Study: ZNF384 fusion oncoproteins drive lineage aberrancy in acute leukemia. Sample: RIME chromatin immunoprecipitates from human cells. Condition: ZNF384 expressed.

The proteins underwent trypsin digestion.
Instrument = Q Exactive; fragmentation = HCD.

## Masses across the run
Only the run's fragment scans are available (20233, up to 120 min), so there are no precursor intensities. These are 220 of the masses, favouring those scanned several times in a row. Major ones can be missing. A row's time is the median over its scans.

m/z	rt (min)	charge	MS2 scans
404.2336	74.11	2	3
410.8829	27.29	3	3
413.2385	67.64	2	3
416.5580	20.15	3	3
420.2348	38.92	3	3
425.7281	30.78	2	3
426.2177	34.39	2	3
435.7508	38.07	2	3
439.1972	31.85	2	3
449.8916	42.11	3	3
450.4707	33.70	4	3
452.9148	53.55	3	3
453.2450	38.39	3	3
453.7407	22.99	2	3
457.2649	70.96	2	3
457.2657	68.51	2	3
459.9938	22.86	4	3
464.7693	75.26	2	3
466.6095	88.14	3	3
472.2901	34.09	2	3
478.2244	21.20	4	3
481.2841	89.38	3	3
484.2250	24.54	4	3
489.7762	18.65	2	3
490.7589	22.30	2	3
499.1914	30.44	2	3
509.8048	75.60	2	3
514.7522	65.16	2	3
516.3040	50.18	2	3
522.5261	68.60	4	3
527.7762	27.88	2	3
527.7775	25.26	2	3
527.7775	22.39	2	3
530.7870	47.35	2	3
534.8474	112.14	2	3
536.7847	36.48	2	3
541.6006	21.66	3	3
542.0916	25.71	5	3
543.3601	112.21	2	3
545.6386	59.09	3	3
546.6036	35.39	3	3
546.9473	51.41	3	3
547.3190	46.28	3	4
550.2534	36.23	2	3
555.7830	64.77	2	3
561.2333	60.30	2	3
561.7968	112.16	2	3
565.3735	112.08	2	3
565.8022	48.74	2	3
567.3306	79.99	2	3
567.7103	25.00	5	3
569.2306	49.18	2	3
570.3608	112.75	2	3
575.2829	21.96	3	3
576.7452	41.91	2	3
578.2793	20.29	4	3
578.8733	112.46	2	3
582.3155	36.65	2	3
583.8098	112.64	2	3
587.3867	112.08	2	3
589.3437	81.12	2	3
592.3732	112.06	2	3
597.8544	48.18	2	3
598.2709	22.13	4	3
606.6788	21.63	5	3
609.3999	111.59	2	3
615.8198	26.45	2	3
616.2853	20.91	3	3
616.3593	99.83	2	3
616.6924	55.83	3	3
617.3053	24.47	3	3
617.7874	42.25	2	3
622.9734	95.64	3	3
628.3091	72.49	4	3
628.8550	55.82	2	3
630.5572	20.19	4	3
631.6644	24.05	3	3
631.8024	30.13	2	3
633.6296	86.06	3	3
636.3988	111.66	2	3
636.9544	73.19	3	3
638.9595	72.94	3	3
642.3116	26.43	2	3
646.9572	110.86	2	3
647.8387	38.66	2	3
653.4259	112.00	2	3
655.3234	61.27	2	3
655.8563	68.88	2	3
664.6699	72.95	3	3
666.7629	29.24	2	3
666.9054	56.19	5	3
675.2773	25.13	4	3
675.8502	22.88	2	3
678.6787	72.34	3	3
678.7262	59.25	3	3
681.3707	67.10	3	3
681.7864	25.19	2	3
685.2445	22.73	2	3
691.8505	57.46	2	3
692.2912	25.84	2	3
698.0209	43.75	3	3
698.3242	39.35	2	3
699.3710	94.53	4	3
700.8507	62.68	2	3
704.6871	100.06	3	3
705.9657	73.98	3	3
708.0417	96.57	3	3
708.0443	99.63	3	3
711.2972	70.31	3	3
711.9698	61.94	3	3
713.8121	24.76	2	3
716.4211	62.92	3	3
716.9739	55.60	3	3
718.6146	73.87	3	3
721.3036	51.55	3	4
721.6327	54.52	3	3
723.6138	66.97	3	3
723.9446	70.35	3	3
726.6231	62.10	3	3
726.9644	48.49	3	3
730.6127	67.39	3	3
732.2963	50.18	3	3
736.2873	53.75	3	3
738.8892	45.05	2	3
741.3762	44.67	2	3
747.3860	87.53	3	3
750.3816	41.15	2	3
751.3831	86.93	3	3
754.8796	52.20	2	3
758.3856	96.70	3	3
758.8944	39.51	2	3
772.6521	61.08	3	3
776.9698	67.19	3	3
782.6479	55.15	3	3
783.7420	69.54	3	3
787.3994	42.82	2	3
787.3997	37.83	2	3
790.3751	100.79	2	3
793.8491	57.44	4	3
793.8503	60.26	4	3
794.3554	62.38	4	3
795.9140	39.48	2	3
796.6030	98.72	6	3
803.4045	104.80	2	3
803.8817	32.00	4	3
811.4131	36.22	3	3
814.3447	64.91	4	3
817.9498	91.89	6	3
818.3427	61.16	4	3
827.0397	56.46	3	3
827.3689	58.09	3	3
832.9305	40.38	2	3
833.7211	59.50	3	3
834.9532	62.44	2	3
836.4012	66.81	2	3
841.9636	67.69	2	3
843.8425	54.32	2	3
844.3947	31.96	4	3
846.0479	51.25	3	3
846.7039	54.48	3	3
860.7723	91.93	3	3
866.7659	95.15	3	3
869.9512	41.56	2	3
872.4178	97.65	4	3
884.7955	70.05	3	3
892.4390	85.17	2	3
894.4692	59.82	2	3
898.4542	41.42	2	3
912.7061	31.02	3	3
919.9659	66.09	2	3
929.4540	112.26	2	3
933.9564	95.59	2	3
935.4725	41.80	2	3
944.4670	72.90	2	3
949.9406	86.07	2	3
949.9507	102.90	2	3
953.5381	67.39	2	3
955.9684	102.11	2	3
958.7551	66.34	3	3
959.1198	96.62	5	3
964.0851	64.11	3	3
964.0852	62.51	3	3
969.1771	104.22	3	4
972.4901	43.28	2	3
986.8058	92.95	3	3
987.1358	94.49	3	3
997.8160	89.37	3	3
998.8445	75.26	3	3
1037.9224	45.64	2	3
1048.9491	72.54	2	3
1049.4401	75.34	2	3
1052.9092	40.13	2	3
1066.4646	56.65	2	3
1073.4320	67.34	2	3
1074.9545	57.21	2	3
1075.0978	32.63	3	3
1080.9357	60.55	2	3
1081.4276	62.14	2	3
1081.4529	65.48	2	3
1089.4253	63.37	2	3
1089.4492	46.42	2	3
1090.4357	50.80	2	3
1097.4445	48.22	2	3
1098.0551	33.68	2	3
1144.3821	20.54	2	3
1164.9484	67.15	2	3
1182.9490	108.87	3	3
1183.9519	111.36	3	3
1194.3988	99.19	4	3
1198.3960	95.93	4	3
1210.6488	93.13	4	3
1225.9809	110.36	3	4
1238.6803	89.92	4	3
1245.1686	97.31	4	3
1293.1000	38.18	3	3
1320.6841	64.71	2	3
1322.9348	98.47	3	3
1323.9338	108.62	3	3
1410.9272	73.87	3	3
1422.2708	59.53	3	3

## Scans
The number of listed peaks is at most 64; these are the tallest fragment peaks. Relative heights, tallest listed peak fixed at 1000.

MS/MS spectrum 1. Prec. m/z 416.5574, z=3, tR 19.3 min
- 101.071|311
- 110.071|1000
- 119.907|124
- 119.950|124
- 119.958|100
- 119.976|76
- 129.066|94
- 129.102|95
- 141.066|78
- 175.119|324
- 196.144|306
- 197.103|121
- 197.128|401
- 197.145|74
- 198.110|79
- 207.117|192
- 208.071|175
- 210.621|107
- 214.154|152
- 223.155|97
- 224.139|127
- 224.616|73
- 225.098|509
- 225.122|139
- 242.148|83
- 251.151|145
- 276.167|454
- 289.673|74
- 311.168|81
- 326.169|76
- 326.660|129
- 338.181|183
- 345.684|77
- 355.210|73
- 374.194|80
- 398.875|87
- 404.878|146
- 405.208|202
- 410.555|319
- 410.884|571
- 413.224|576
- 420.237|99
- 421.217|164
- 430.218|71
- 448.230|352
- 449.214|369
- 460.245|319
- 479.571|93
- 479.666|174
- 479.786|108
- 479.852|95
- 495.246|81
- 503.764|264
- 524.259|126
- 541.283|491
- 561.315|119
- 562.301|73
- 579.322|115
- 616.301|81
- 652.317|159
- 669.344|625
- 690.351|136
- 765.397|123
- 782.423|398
Peptide call: QLSHLQQHTR (prob. 99%)
Annotated peaks: a1 = 101.071; H immonium = 110.071; y1 = 175.119; int(SH-28) = 197.103; y3-18^2 = 198.110; y3^2 = 207.117; a2 = 214.154; int(HL-28) = 223.155; b2-18 = 224.139; b4-18^2 = 224.616; int(SH) = 225.098; b2-17 = 225.122; b2 = 242.148; int(HL) = 251.151; y2 = 276.167; b3-18 = 311.168; y5-18^2 = 326.169; y5-17^2 = 326.660; int(LSH) = 338.181; b6-17^2 = 345.684; p-18^3 = 410.555; p-17^3 = 410.884; y3 = 413.224; b4-18 = 448.230; b4-17 = 449.214; y7^2 = 460.245; y8-17^2 = 495.246; y8^2 = 503.764; y4-17 = 524.259; y4 = 541.283; b5-18 = 561.315; b5-17 = 562.301; b5 = 579.322; y5-17 = 652.317; y5 = 669.344; b6-17 = 690.351; y6-17 = 765.397; y6 = 782.423

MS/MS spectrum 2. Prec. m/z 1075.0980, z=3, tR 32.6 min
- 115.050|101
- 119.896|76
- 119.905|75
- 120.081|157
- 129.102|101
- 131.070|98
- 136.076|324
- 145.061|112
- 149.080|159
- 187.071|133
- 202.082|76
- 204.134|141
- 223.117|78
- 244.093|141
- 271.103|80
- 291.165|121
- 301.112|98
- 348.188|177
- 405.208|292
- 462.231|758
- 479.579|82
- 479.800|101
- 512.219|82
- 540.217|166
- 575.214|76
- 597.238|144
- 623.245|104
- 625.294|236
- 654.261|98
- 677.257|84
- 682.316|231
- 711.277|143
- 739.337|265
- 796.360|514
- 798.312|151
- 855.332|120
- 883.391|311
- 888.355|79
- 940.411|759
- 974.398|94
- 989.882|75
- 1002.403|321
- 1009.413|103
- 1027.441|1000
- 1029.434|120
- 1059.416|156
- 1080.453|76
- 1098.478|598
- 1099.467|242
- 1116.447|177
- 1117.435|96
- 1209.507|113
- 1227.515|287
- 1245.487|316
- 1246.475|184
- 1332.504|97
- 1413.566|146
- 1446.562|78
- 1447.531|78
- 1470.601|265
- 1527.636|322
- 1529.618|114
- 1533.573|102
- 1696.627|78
Peptide call: GGSGGSHGGGSGFGGESGGSYGGGEEASGSGGGYGGGSGK (prob. 99%)
Annotated peaks: b2 = 115.050; F immonium = 120.081; y1-18 = 129.102; Y immonium = 136.076; int(GS) = 145.061; int(GE) = 187.071; b3 = 202.082; y2 = 204.134; int(GGE) = 244.093; y3 = 291.165; int(GGGE) = 301.112; y4 = 348.188; y5 = 405.208; y6 = 462.231; a7 = 512.219; b7 = 540.217; b8 = 597.238; b16^2 = 623.245; y7 = 625.294; b9 = 654.261; y8 = 682.316; b10 = 711.277; y9 = 739.337; y10 = 796.360; b11 = 798.312; b12 = 855.332; y11 = 883.391; y12 = 940.411; b25-18^2 = 989.882; b13 = 1002.403; y13 = 1027.441; b14 = 1059.416; y14 = 1098.478; b15 = 1116.447; y15-18 = 1209.507; y15 = 1227.515; b16 = 1245.487; b17 = 1332.504; b19 = 1446.562; y18 = 1470.601; y19 = 1527.636; b20 = 1533.573

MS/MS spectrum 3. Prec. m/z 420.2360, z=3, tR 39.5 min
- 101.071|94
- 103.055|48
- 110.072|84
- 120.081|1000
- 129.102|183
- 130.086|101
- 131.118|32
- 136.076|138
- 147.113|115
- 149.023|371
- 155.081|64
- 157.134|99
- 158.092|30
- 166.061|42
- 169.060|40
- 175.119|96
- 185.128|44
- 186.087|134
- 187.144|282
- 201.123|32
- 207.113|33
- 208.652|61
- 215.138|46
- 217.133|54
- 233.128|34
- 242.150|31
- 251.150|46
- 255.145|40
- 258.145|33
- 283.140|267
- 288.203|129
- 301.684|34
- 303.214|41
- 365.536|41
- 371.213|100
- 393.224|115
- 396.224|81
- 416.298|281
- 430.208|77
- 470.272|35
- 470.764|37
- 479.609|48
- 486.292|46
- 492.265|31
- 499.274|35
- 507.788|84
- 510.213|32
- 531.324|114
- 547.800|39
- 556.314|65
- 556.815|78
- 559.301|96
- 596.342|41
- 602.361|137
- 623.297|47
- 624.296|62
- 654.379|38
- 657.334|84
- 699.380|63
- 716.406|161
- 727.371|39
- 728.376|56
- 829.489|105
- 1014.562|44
Peptide call: FPGQLNADLRK (prob. 99%)
Annotated peaks: Q immonium = 101.071; F immonium = 120.081; y1-18 = 129.102; y1-17 = 130.086; y1 = 147.113; int(PG) = 155.081; int(GQ-28) = 158.092; int(GQ) = 186.087; y3^2 = 208.652; a2 = 217.133; int(QL) = 242.150; int(PGQ) = 283.140; y5^2 = 301.684; y2 = 303.214; y10^3 = 371.213; int(PGQL) = 396.224; y3 = 416.298; b4 = 430.208; y8-18^2 = 470.272; y8-17^2 = 470.764; y9-17^2 = 499.274; y9^2 = 507.788; y4 = 531.324; y10^2 = 556.314; y10^2 M+1 = 556.815; y5 = 602.361; b6 = 657.334; y6-17 = 699.380; y6 = 716.406; b7 = 728.376; y7 = 829.489; y9 = 1014.562

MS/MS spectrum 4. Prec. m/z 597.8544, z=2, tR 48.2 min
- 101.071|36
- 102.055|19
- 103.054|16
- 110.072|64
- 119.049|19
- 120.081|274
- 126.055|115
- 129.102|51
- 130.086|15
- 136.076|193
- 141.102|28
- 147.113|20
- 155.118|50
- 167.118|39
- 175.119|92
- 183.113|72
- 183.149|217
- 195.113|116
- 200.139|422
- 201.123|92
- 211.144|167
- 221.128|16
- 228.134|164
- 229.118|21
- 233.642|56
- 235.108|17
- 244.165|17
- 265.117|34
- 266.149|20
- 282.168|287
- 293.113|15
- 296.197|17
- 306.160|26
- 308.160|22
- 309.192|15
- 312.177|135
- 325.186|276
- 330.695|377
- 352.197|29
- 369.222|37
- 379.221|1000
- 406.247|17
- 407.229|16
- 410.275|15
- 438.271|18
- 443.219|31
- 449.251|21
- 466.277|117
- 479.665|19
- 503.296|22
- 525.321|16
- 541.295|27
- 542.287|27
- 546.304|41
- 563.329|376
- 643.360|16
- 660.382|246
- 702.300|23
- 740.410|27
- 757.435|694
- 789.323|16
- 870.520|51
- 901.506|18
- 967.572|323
Peptide call: NLPLPPPPPPR (prob. 99%)
Annotated peaks: int(PP-28) = 167.118; y1 = 175.119; int(LP-28) = 183.149; int(PP) = 195.113; a2 = 200.139; int(LP) = 211.144; b2 = 228.134; y5^2 = 282.168; b3-17 = 308.160; b3 = 325.186; y6^2 = 330.695; y3-17 = 352.197; y3 = 369.222; y7^2 = 379.221; a4 = 410.275; b4 = 438.271; y4-17 = 449.251; y4 = 466.277; y5-17 = 546.304; y5 = 563.329; y6-17 = 643.360; y6 = 660.382; y7-17 = 740.410; y7 = 757.435; y8 = 870.520; y9 = 967.572

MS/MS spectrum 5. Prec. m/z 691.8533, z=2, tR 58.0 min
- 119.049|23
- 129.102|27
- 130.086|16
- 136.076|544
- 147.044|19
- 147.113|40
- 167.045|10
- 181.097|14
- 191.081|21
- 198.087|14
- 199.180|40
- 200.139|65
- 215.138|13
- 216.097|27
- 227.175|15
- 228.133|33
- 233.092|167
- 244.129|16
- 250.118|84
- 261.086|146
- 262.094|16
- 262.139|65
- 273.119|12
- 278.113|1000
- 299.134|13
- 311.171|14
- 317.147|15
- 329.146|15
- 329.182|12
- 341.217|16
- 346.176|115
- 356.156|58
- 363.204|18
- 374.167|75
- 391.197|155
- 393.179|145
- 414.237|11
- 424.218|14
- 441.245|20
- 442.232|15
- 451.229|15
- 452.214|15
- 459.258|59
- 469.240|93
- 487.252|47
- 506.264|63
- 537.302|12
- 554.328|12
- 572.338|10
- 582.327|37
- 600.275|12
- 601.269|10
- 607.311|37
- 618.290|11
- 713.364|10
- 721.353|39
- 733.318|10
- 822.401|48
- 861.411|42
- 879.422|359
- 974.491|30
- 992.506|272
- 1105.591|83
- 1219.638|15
Peptide call: YNILGTNTIMDK (prob. 99%)
Annotated peaks: y1-18 = 129.102; y1-17 = 130.086; Y immonium = 136.076; y1 = 147.113; int(TN-18) = 198.087; int(IL-28) = 199.180; int(NI-28) = 200.139; int(TI) = 215.138; int(TN) = 216.097; int(IL) = 227.175; int(NI) = 228.133; y2-18 = 244.129; a2 = 250.118; b2-17 = 261.086; y2 = 262.139; int(GTN) = 273.119; b2 = 278.113; int(TNT-18) = 299.134; int(NTI-18) = 311.171; int(TNT) = 317.147; int(NTI) = 329.182; int(NIL) = 341.217; a3 = 363.204; b3-17 = 374.167; b3 = 391.197; y3 = 393.179; b4-17 = 487.252; y4 = 506.264; y5 = 607.311; y6 = 721.353; y7 = 822.401; y8-18 = 861.411; y8 = 879.422; y9-18 = 974.491; y9 = 992.506; y10 = 1105.591; y11 = 1219.638

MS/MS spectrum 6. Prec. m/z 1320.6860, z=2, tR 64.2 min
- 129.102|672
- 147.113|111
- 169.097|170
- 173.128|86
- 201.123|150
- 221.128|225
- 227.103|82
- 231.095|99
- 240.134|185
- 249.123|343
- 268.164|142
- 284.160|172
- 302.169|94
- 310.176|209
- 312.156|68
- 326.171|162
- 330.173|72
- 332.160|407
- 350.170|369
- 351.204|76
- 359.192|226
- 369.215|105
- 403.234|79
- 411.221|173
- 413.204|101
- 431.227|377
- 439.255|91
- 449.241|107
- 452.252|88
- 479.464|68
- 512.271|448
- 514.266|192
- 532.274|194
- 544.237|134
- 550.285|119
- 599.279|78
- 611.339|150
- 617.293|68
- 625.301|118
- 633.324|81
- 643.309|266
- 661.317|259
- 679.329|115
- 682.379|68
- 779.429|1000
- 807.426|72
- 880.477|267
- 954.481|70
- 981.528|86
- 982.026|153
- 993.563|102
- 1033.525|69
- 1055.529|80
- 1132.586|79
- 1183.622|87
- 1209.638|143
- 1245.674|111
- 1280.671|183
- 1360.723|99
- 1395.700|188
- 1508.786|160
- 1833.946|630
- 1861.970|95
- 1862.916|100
Peptide call: TFTVTEKPEVIDASELTPAVTTYK (prob. 99%)
Annotated peaks: y1-18 = 129.102; y1 = 147.113; int(PA) = 169.097; int(TV-28) = 173.128; int(TV) = 201.123; a2 = 221.128; int(PE) = 227.103; b2 = 249.123; int(PAV) = 268.164; int(TVT-18) = 284.160; int(TVT) = 302.169; y2 = 310.176; int(PEV) = 326.171; b3-18 = 332.160; b3 = 350.170; int(TEK) = 359.192; int(TPAV) = 369.215; y3 = 411.221; b4-18 = 431.227; int(PEVI) = 439.255; b4 = 449.241; y4 = 512.271; b5-18 = 532.274; b5 = 550.285; y5 = 611.339; int(PAVTTY) = 633.324; b6-18 = 661.317; b6 = 679.329; y6 = 682.379; y7 = 779.429; b7 = 807.426; y8 = 880.477; y18^2 = 981.528; y18^2 M+1 = 982.026; y9 = 993.563; b9 = 1033.525; b10 = 1132.586; y11 = 1209.638; b11 = 1245.674; y12 = 1280.671; y13 = 1395.700; y14 = 1508.786; y17 = 1833.946

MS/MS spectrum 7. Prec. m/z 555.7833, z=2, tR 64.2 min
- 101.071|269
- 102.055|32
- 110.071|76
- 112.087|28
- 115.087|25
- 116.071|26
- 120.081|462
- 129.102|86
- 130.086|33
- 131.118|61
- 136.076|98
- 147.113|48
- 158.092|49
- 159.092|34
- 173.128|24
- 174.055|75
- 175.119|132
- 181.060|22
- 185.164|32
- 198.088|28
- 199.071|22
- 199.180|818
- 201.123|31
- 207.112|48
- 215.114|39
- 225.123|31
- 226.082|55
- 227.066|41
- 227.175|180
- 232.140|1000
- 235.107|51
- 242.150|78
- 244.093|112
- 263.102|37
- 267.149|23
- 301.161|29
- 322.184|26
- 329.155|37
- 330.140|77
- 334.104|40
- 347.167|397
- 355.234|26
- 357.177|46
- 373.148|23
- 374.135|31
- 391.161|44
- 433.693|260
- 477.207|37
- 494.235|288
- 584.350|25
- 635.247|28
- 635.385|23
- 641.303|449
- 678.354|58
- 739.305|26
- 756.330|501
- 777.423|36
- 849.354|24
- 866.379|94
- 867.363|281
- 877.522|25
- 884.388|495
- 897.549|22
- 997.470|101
Peptide call: LLQDFFN[Deamidated]GR (prob. 99%)
Annotated peaks: Q immonium = 101.071; R-17 immonium = 112.087; F immonium = 120.081; y1-17 = 158.092; y1 = 175.119; a2 = 199.180; y2-17 = 215.114; b2 = 227.175; y2 = 232.140; int(DF-28) = 235.107; int(LQ) = 242.150; int(QD) = 244.093; int(DF) = 263.102; y3-18 = 329.155; y3-17 = 330.140; y3 = 347.167; b3 = 355.234; int(LQD) = 357.177; int(QDF) = 391.161; y7-18^2 = 433.693; y4-17 = 477.207; y4 = 494.235; y5 = 641.303; y6-17 = 739.305; y6 = 756.330; y7-18 = 866.379; y7-17 = 867.363; y7 = 884.388; y8 = 997.470

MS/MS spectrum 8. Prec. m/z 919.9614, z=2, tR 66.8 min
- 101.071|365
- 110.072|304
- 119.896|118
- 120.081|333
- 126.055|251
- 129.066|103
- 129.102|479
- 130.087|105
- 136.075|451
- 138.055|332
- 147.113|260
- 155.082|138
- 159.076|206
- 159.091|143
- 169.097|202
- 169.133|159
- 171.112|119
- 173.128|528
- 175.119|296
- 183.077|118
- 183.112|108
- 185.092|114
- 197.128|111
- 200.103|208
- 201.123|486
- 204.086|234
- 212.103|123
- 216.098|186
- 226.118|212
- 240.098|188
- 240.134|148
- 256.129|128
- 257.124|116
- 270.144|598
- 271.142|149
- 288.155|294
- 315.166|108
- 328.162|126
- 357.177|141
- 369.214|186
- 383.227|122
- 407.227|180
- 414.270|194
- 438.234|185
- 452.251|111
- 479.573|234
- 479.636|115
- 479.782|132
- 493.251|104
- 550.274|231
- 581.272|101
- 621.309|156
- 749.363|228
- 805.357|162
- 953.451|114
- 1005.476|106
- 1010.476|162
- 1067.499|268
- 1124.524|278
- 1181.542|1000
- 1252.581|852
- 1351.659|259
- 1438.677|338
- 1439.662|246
Peptide call: SISISVAGGGGGFGAAGGFGGR (prob. 99%)
Annotated peaks: int(AG-28) = 101.071; F immonium = 120.081; int(AG) = 129.066; int(VA) = 171.112; a2 = 173.128; y1 = 175.119; b2-18 = 183.112; int(GAA) = 200.103; b2 = 201.123; int(GAAG) = 257.124; b3-18 = 270.144; b3 = 288.155; int(SVAG) = 315.166; b4-18 = 383.227; y5 = 493.251; y6 = 550.274; y7 = 621.309; y9 = 749.363; y11 = 953.451; y12 = 1010.476; y13 = 1067.499; y14 = 1124.524; y15 = 1181.542; y16 = 1252.581; y17 = 1351.659; y18 = 1438.677

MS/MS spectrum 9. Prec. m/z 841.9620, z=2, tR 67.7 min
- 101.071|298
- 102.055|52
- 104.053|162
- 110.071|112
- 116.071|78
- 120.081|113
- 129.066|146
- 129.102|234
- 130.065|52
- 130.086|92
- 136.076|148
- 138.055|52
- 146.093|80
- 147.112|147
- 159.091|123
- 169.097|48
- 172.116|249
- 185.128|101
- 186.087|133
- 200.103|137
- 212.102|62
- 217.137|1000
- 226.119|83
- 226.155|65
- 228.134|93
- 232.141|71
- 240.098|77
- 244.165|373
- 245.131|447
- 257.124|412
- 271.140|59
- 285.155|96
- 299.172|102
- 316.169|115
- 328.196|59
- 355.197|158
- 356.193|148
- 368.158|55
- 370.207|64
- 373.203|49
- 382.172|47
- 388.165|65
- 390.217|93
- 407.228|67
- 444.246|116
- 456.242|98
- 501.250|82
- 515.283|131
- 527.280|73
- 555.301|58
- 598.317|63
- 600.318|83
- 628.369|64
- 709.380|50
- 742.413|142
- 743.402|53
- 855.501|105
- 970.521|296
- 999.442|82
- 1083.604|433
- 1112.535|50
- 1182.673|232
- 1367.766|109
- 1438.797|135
Peptide call: MIAGQVLDINLAAEPK (prob. 99%)
Annotated peaks: Q immonium = 101.071; E immonium = 102.055; M immonium = 104.053; int(AG) = 129.066; y1-18 = 129.102; y1-17 = 130.086; y1 = 147.112; int(IA) = 185.128; int(GQ) = 186.087; a2 = 217.137; y2-18 = 226.155; int(QV) = 228.134; y2 = 244.165; b2 = 245.131; int(AGQ) = 257.124; int(GQV) = 285.155; int(NLA) = 299.172; b3 = 316.169; y3-18 = 355.197; int(AGQV) = 356.193; int(IAGQ) = 370.207; y4 = 444.246; int(QVLD) = 456.242; b5 = 501.250; y5 = 515.283; b6 = 600.318; y6 = 628.369; y7 = 742.413; y8 = 855.501; y9 = 970.521; y10 = 1083.604; y11 = 1182.673; y13 = 1367.766; y14 = 1438.797

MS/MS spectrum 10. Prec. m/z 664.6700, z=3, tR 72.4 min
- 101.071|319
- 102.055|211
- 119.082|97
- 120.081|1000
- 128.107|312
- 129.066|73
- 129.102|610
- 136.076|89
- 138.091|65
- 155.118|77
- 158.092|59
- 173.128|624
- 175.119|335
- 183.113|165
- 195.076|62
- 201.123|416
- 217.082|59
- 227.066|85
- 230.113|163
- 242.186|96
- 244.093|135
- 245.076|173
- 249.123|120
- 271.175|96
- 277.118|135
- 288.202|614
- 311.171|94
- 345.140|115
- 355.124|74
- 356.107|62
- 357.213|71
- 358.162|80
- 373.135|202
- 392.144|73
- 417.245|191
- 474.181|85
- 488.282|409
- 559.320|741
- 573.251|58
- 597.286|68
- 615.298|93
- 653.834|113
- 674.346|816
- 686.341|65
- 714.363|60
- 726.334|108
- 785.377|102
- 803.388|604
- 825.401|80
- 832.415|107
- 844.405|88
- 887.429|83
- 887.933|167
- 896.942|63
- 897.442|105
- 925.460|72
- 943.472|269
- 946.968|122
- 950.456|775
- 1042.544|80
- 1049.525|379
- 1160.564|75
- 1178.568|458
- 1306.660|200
Peptide call: VTQDELKEVFEDAAEIR (prob. 99%)
Annotated peaks: Q immonium = 101.071; E immonium = 102.055; F immonium = 120.081; y1-17 = 158.092; a2 = 173.128; y1 = 175.119; b2-18 = 183.113; b2 = 201.123; int(DE-28) = 217.082; int(DE-18) = 227.066; int(TQ) = 230.113; int(LK) = 242.186; int(QD) = 244.093; int(DE) = 245.076; int(FE-28) = 249.123; y2-17 = 271.175; int(FE) = 277.118; y2 = 288.202; b3-18 = 311.171; int(TQD) = 345.140; int(QDE-18) = 355.124; int(KEV) = 357.213; int(DEL) = 358.162; int(QDE) = 373.135; int(FED) = 392.144; y3 = 417.245; int(TQDE) = 474.181; y4 = 488.282; y5 = 559.320; b5 = 573.251; y11^2 = 653.834; y6 = 674.346; b6 = 686.341; y7-18 = 785.377; y7 = 803.388; y14^2 = 832.415; y15-18^2 = 887.429; y15-17^2 = 887.933; b8-18 = 925.460; b8 = 943.472; y16^2 = 946.968; y8 = 950.456; b9 = 1042.544; y9 = 1049.525; y10-18 = 1160.564; y10 = 1178.568; y11 = 1306.660

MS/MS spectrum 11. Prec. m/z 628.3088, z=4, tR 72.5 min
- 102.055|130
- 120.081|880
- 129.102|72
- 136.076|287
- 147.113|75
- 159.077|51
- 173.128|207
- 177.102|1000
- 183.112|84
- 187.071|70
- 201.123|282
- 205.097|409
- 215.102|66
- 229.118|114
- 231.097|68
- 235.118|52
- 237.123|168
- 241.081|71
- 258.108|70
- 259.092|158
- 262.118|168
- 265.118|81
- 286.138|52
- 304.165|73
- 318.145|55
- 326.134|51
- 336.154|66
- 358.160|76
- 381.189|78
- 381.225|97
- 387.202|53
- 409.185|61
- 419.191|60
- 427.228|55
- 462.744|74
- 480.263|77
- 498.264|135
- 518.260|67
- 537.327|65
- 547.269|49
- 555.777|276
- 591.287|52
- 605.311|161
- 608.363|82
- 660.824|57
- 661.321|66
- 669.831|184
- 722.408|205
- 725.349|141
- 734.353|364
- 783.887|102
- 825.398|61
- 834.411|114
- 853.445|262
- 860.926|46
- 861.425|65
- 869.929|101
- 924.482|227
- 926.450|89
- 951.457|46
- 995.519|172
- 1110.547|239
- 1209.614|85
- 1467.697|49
Peptide call: GFGFVTYATVEEVDAAMNARPHK (prob. 99%)
Annotated peaks: E immonium = 102.055; F immonium = 120.081; y1-18 = 129.102; Y immonium = 136.076; y1 = 147.113; int(DA-28) = 159.077; int(VT-28) = 173.128; a2 = 177.102; int(VT-18) = 183.112; int(DA) = 187.071; int(VT) = 201.123; b2 = 205.097; int(VD) = 215.102; int(VE) = 229.118; int(EE-28) = 231.097; int(PH) = 235.118; int(TY-28) = 237.123; int(EE-18) = 241.081; int(DAA) = 258.108; int(EE) = 259.092; b3 = 262.118; int(TY) = 265.118; int(VDA) = 286.138; int(GFV) = 304.165; int(TYA-18) = 318.145; int(TYA) = 336.154; int(VEE) = 358.160; a4 = 381.189; y3 = 381.225; b4 = 409.185; y7^2 = 427.228; y8^2 = 462.744; y9^2 = 498.264; y4 = 537.327; y10^2 = 555.777; b6-18 = 591.287; y11^2 = 605.311; y5 = 608.363; y12-18^2 = 660.824; y12-17^2 = 661.321; y12^2 = 669.831; y6 = 722.408; y13-18^2 = 725.349; y13^2 = 734.353; y14^2 = 783.887; b8-18 = 825.398; y15^2 = 834.411; y7 = 853.445; y16-18^2 = 860.926; y16-18^2 M+1 = 861.425; y16^2 = 869.929; y8 = 924.482; y17^2 = 951.457; y9 = 995.519; y10 = 1110.547; y11 = 1209.614; y13 = 1467.697

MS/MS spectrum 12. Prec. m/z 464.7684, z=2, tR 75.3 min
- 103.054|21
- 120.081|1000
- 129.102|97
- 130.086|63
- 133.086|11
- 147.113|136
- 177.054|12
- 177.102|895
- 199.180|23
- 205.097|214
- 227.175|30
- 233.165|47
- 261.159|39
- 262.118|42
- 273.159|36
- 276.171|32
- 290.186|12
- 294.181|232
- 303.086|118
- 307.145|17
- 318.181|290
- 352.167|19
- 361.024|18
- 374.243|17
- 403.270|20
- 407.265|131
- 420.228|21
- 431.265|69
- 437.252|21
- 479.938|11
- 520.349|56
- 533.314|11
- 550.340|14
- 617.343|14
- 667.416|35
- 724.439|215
Peptide call: GFGFILFK (prob. 99%)
Annotated peaks: F immonium = 120.081; y1-18 = 129.102; y1-17 = 130.086; y1 = 147.113; a2 = 177.102; int(IL-28) = 199.180; b2 = 205.097; int(IL) = 227.175; int(FI-28) = 233.165; int(FI) = 261.159; b3 = 262.118; y2-18 = 276.171; y2 = 294.181; int(GFI) = 318.181; int(FGF) = 352.167; int(FIL) = 374.243; y3 = 407.265; int(GFIL) = 431.265; y4 = 520.349; b6-18 = 617.343; y5 = 667.416; y6 = 724.439

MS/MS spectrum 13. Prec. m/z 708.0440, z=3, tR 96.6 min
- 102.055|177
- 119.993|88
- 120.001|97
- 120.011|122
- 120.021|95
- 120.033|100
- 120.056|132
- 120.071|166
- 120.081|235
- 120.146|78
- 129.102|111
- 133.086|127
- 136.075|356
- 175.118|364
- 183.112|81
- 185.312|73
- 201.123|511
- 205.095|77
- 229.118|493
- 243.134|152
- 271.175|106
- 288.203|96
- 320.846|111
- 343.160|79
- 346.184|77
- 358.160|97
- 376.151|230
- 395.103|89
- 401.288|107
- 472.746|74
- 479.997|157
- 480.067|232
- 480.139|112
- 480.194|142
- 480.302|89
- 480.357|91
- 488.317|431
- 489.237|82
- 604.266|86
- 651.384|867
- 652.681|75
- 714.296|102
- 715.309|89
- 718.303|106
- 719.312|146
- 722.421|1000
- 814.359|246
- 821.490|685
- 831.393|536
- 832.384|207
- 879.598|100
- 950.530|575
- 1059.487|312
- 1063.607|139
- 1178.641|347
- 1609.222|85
Peptide call: VEM[Oxidation]LDNLLDIEVAYSLLR (prob. 99%)
Annotated peaks: E immonium = 102.055; Y immonium = 136.075; y1 = 175.118; a2 = 201.123; b2 = 229.118; int(IE) = 243.134; y2-17 = 271.175; y2 = 288.203; int(LDN) = 343.160; int(DIE) = 358.160; b3 = 376.151; y3 = 401.288; y4 = 488.317; b4 = 489.237; b5 = 604.266; y5 = 651.384; b6 = 718.303; y6 = 722.421; b7-17 = 814.359; y7 = 821.490; b7 = 831.393; y8 = 950.530; b9 = 1059.487; y9 = 1063.607; y10 = 1178.641

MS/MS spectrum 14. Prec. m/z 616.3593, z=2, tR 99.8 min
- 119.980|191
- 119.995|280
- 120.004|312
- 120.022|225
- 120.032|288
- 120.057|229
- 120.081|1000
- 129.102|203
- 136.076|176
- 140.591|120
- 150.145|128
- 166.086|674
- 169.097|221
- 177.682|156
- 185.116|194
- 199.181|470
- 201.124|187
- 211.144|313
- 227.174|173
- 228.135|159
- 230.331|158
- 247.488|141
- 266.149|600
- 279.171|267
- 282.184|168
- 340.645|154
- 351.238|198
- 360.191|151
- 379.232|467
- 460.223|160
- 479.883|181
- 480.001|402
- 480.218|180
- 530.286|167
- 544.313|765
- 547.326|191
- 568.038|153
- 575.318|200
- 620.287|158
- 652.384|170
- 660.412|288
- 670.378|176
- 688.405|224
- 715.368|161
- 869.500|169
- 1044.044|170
Peptide call: LLFGSGLPPALF (prob. 90%)
Annotated peaks: F immonium = 120.081; y1 = 166.086; a2 = 199.181; b2 = 227.174; int(PPA) = 266.149; y2 = 279.171; int(PAL) = 282.184; int(LPPA) = 379.232; y5 = 544.313; a6 = 547.326; b6 = 575.318; a7 = 660.412; b7 = 688.405

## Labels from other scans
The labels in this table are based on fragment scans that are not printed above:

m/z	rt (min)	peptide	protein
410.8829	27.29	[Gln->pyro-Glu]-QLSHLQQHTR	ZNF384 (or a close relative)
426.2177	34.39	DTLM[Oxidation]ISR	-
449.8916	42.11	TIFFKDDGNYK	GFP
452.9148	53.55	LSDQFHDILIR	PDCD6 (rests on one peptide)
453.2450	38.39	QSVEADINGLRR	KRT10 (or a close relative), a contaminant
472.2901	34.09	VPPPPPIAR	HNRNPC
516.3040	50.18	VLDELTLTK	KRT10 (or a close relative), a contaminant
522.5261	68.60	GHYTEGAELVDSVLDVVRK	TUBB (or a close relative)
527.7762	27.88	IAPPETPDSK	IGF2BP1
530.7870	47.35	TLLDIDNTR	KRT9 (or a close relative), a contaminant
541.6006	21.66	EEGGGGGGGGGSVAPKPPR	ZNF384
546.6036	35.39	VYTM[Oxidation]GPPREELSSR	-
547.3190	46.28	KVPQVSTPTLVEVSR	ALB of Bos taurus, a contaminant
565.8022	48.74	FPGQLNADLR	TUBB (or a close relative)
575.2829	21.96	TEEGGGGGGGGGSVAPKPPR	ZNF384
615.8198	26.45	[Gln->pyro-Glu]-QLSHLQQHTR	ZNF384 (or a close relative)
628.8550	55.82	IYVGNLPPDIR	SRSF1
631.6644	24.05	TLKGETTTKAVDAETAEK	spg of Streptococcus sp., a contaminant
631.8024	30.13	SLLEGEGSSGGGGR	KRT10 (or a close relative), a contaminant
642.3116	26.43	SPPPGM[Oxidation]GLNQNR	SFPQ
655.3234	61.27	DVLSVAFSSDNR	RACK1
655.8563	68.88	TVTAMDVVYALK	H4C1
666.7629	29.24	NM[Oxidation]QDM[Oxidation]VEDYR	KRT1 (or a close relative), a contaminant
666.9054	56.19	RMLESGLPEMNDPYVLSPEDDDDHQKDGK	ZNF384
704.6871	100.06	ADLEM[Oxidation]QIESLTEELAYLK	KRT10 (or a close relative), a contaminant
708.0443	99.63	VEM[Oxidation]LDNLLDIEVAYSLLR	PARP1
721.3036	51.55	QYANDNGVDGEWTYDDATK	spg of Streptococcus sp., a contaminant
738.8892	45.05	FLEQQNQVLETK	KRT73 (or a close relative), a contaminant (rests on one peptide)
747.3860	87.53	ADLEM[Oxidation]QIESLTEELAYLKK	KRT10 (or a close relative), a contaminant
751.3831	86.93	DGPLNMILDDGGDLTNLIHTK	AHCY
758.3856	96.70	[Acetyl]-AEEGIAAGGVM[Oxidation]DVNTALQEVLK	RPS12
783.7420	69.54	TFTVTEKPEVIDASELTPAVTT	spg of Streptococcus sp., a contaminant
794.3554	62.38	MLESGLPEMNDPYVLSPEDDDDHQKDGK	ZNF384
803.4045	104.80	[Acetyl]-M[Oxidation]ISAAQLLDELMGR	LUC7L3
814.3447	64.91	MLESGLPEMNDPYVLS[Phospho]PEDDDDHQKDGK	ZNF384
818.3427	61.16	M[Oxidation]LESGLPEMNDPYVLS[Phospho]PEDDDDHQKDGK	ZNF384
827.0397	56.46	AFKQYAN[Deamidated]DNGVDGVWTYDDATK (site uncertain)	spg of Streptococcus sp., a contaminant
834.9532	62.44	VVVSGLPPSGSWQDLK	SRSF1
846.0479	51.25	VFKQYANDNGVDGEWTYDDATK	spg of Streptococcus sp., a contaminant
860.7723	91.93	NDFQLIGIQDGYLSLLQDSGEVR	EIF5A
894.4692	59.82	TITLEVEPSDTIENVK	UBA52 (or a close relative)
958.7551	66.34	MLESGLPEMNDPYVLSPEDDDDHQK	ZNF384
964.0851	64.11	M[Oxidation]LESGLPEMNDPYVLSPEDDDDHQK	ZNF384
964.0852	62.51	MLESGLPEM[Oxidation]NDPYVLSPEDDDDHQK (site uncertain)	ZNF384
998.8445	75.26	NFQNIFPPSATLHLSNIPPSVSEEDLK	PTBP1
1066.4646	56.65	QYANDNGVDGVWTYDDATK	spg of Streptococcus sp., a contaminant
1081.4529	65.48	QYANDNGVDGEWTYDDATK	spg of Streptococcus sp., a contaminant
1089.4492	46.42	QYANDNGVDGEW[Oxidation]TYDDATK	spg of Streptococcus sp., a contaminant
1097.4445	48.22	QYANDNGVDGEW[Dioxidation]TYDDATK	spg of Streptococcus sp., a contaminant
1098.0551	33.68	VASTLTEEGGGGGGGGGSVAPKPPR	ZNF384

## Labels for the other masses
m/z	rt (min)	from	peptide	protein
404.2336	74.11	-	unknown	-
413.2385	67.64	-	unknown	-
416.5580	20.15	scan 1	QLSHLQQHTR	ZNF384 (or a close relative)
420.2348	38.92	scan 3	FPGQLNADLRK	TUBB (or a close relative)
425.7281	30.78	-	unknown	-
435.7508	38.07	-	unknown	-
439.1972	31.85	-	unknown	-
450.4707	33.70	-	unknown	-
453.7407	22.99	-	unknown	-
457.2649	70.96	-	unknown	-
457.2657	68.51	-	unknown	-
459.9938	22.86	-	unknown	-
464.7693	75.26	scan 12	GFGFILFK	HNRNPAB
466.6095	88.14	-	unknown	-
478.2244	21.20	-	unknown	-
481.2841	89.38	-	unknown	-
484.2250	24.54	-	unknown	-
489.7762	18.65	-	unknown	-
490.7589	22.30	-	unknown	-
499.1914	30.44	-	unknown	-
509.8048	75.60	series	likely a PEG-type polymer or detergent, in a series with steps of C2H4O	-
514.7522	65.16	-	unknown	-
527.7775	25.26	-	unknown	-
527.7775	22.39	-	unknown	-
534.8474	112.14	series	likely a PEG-type polymer or detergent, in a series with steps of C2H4O	-
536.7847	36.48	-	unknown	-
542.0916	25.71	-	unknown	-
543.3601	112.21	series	likely a PEG-type polymer or detergent, in a series with steps of C2H4O	-
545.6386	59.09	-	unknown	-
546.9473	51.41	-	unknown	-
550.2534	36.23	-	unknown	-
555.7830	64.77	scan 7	LLQDFFN[Deamidated]GR	HSPA1A
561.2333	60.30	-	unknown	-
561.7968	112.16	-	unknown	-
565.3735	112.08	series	likely a PEG-type polymer or detergent, in a series with steps of C2H4O	-
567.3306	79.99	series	likely a PEG-type polymer or detergent, in a series with steps of C2H4O	-
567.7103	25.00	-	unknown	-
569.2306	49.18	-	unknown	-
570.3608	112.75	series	likely a PEG-type polymer or detergent, in a series with steps of C2H4O	-
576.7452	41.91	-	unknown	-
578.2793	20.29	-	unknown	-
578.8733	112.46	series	likely a PEG-type polymer or detergent, in a series with steps of C2H4O	-
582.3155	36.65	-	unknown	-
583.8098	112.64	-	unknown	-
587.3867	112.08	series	likely a PEG-type polymer or detergent, in a series with steps of C2H4O	-
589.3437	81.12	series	likely a PEG-type polymer or detergent, in a series with steps of C2H4O	-
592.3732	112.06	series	likely a PEG-type polymer or detergent, in a series with steps of C2H4O	-
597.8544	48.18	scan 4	NLPLPPPPPPR	HNRNPK
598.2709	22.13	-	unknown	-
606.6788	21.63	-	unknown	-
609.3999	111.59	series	likely a PEG-type polymer or detergent, in a series with steps of C2H4O	-
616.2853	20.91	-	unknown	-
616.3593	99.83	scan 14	LLFGSGLPPALF	PSMG2
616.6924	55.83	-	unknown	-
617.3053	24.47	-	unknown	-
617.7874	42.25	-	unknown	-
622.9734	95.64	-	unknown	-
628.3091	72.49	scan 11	GFGFVTYATVEEVDAAMNARPHK	HNRNPA1 (or a close relative)
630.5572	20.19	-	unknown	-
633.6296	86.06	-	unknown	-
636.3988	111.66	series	likely a PEG-type polymer or detergent, in a series with steps of C2H4O	-
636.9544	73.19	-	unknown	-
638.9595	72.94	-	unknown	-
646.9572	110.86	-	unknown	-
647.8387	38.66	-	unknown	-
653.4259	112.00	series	likely a PEG-type polymer or detergent, in a series with steps of C2H4O	-
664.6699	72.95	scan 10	VTQDELKEVFEDAAEIR	NCL
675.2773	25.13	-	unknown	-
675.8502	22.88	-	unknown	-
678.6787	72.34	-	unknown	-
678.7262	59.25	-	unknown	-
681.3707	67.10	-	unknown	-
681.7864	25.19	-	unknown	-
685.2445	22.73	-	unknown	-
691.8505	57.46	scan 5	YNILGTNTIMDK	HNRNPU
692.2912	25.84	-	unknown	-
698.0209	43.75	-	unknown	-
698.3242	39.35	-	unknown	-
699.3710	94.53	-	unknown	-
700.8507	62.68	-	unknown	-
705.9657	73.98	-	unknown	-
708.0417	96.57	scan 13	VEM[Oxidation]LDNLLDIEVAYSLLR	PARP1
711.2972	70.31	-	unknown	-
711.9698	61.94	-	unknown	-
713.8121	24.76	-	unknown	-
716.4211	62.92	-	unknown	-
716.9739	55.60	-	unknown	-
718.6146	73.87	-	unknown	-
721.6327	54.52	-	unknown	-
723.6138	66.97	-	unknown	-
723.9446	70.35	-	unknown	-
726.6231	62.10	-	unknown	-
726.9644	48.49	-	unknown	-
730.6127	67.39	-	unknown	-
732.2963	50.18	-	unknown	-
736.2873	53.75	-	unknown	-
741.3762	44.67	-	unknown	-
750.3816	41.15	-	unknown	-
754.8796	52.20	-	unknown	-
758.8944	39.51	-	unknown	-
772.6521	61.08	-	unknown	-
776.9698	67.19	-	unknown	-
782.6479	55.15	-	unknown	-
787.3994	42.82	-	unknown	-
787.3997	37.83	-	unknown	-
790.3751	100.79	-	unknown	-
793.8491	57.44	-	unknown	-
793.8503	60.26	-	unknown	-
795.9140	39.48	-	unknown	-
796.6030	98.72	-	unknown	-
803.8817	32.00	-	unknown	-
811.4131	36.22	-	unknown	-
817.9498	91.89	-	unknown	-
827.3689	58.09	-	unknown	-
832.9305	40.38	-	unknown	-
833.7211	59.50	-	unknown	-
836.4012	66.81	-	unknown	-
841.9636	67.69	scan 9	MIAGQVLDINLAAEPK	HNRNPC
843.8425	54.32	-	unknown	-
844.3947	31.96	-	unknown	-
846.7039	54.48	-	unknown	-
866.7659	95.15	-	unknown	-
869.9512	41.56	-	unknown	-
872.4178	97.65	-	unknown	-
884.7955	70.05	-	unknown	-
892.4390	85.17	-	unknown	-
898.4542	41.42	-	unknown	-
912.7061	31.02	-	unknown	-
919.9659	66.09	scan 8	SISISVAGGGGGFGAAGGFGGR	KRT2 (or a close relative), a contaminant
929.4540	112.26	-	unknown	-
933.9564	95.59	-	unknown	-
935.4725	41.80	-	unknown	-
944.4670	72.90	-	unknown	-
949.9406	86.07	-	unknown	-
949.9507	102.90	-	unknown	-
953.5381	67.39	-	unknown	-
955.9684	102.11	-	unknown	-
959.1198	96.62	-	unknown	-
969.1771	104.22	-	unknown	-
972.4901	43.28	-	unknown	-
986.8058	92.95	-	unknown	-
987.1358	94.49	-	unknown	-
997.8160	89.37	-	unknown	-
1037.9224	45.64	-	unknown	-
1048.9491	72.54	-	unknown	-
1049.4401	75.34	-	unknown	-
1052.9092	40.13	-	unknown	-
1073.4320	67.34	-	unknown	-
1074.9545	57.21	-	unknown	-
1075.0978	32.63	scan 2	GGSGGSHGGGSGFGGESGGSYGGGEEASGSGGGYGGGSGK	KRT9 (or a close relative), a contaminant
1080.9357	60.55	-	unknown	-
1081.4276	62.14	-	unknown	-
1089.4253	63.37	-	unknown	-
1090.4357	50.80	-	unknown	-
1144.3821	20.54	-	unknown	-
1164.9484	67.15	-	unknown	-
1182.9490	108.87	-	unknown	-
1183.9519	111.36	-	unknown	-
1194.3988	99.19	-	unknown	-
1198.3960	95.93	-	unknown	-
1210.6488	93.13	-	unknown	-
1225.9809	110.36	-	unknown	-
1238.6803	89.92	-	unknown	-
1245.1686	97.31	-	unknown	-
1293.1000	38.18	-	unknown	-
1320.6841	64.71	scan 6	TFTVTEKPEVIDASELTPAVTTYK	spg of Streptococcus sp., a contaminant
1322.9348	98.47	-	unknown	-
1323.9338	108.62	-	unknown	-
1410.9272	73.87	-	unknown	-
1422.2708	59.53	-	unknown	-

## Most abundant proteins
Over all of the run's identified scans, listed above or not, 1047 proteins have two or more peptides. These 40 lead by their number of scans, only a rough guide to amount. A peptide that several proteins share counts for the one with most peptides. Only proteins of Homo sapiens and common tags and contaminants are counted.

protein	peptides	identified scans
Zinc finger protein 384 (ZNF384, Q8TF68)	78	533
Immunoglobulin G-binding protein G (spg, P06654, Streptococcus sp.), a common contaminant	63	361
Keratin, type II cytoskeletal 1 (KRT1, P04264), a common contaminant	44	136
Poly [ADP-ribose] polymerase 1 (PARP1, P09874)	53	118
Keratin, type I cytoskeletal 10 (KRT10, P13645), a common contaminant	33	108
Keratin, type I cytoskeletal 9 (KRT9, P35527), a common contaminant	32	95
Heat shock cognate 71 kDa protein (HSPA8, P11142)	24	62
Heat shock 70 kDa protein 1A (HSPA1A, P0DMV8)	26	61
Keratin, type II cytoskeletal 2 epidermal (KRT2, P35908), a common contaminant	30	58
Tubulin beta chain (TUBB, P07437)	22	54
Vimentin (VIM, P08670)	30	49
ATP-dependent RNA helicase A (DHX9, Q08211)	31	48
Nucleolin (NCL, P19338)	27	47
Heterogeneous nuclear ribonucleoprotein A1 (HNRNPA1, P09651)	23	47
Transcription intermediary factor 1-beta (TRIM28, Q13263)	20	45
Heterogeneous nuclear ribonucleoprotein M (HNRNPM, P52272)	26	44
X-ray repair cross-complementing protein 6 (XRCC6, P12956)	28	42
Elongation factor 2 (EEF2, P13639)	24	41
Green fluorescent protein (GFP, P42212, Aequorea victoria)	11	40
Heat shock protein HSP 90-beta (HSP90AB1, P08238)	24	38
Fatty acid synthase (FASN, P49327)	31	37
Heterogeneous nuclear ribonucleoprotein K (HNRNPK, P61978)	19	36
Nucleophosmin (NPM1, P06748)	11	35
Probable ATP-dependent RNA helicase DDX17 (DDX17, Q92841)	25	34
Elongation factor 1-alpha 1 (EEF1A1, P68104) (or a close relative)	16	34
Actin, cytoplasmic 2 (ACTG1, P63261) (or a close relative)	12	34
Histone H4 (H4C1, P62805)	11	34
X-ray repair cross-complementing protein 5 (XRCC5, P13010)	21	33
Non-POU domain-containing octamer-binding protein (NONO, Q15233)	16	33
Heterogeneous nuclear ribonucleoproteins A2/B1 (HNRNPA2B1, P22626)	19	32
Heterogeneous nuclear ribonucleoprotein U (HNRNPU, Q00839)	17	32
Heterogeneous nuclear ribonucleoprotein A3 (HNRNPA3, P51991)	18	30
Heterogeneous nuclear ribonucleoprotein H (HNRNPH1, P31943)	14	30
Glyceraldehyde-3-phosphate dehydrogenase (GAPDH, P04406)	13	29
Tubulin alpha-1B chain (TUBA1B, P68363) (or a close relative)	13	29
Eukaryotic initiation factor 4A-I (EIF4A1, P60842)	14	28
Peptidyl-prolyl cis-trans isomerase A (PPIA, P62937)	10	28
DNA-dependent protein kinase catalytic subunit (PRKDC, P78527)	25	27
U5 small nuclear ribonucleoprotein 200 kDa helicase (SNRNP200, O75643)	25	26
FACT complex subunit SPT16 (SUPT16H, Q9Y5B9)	22	26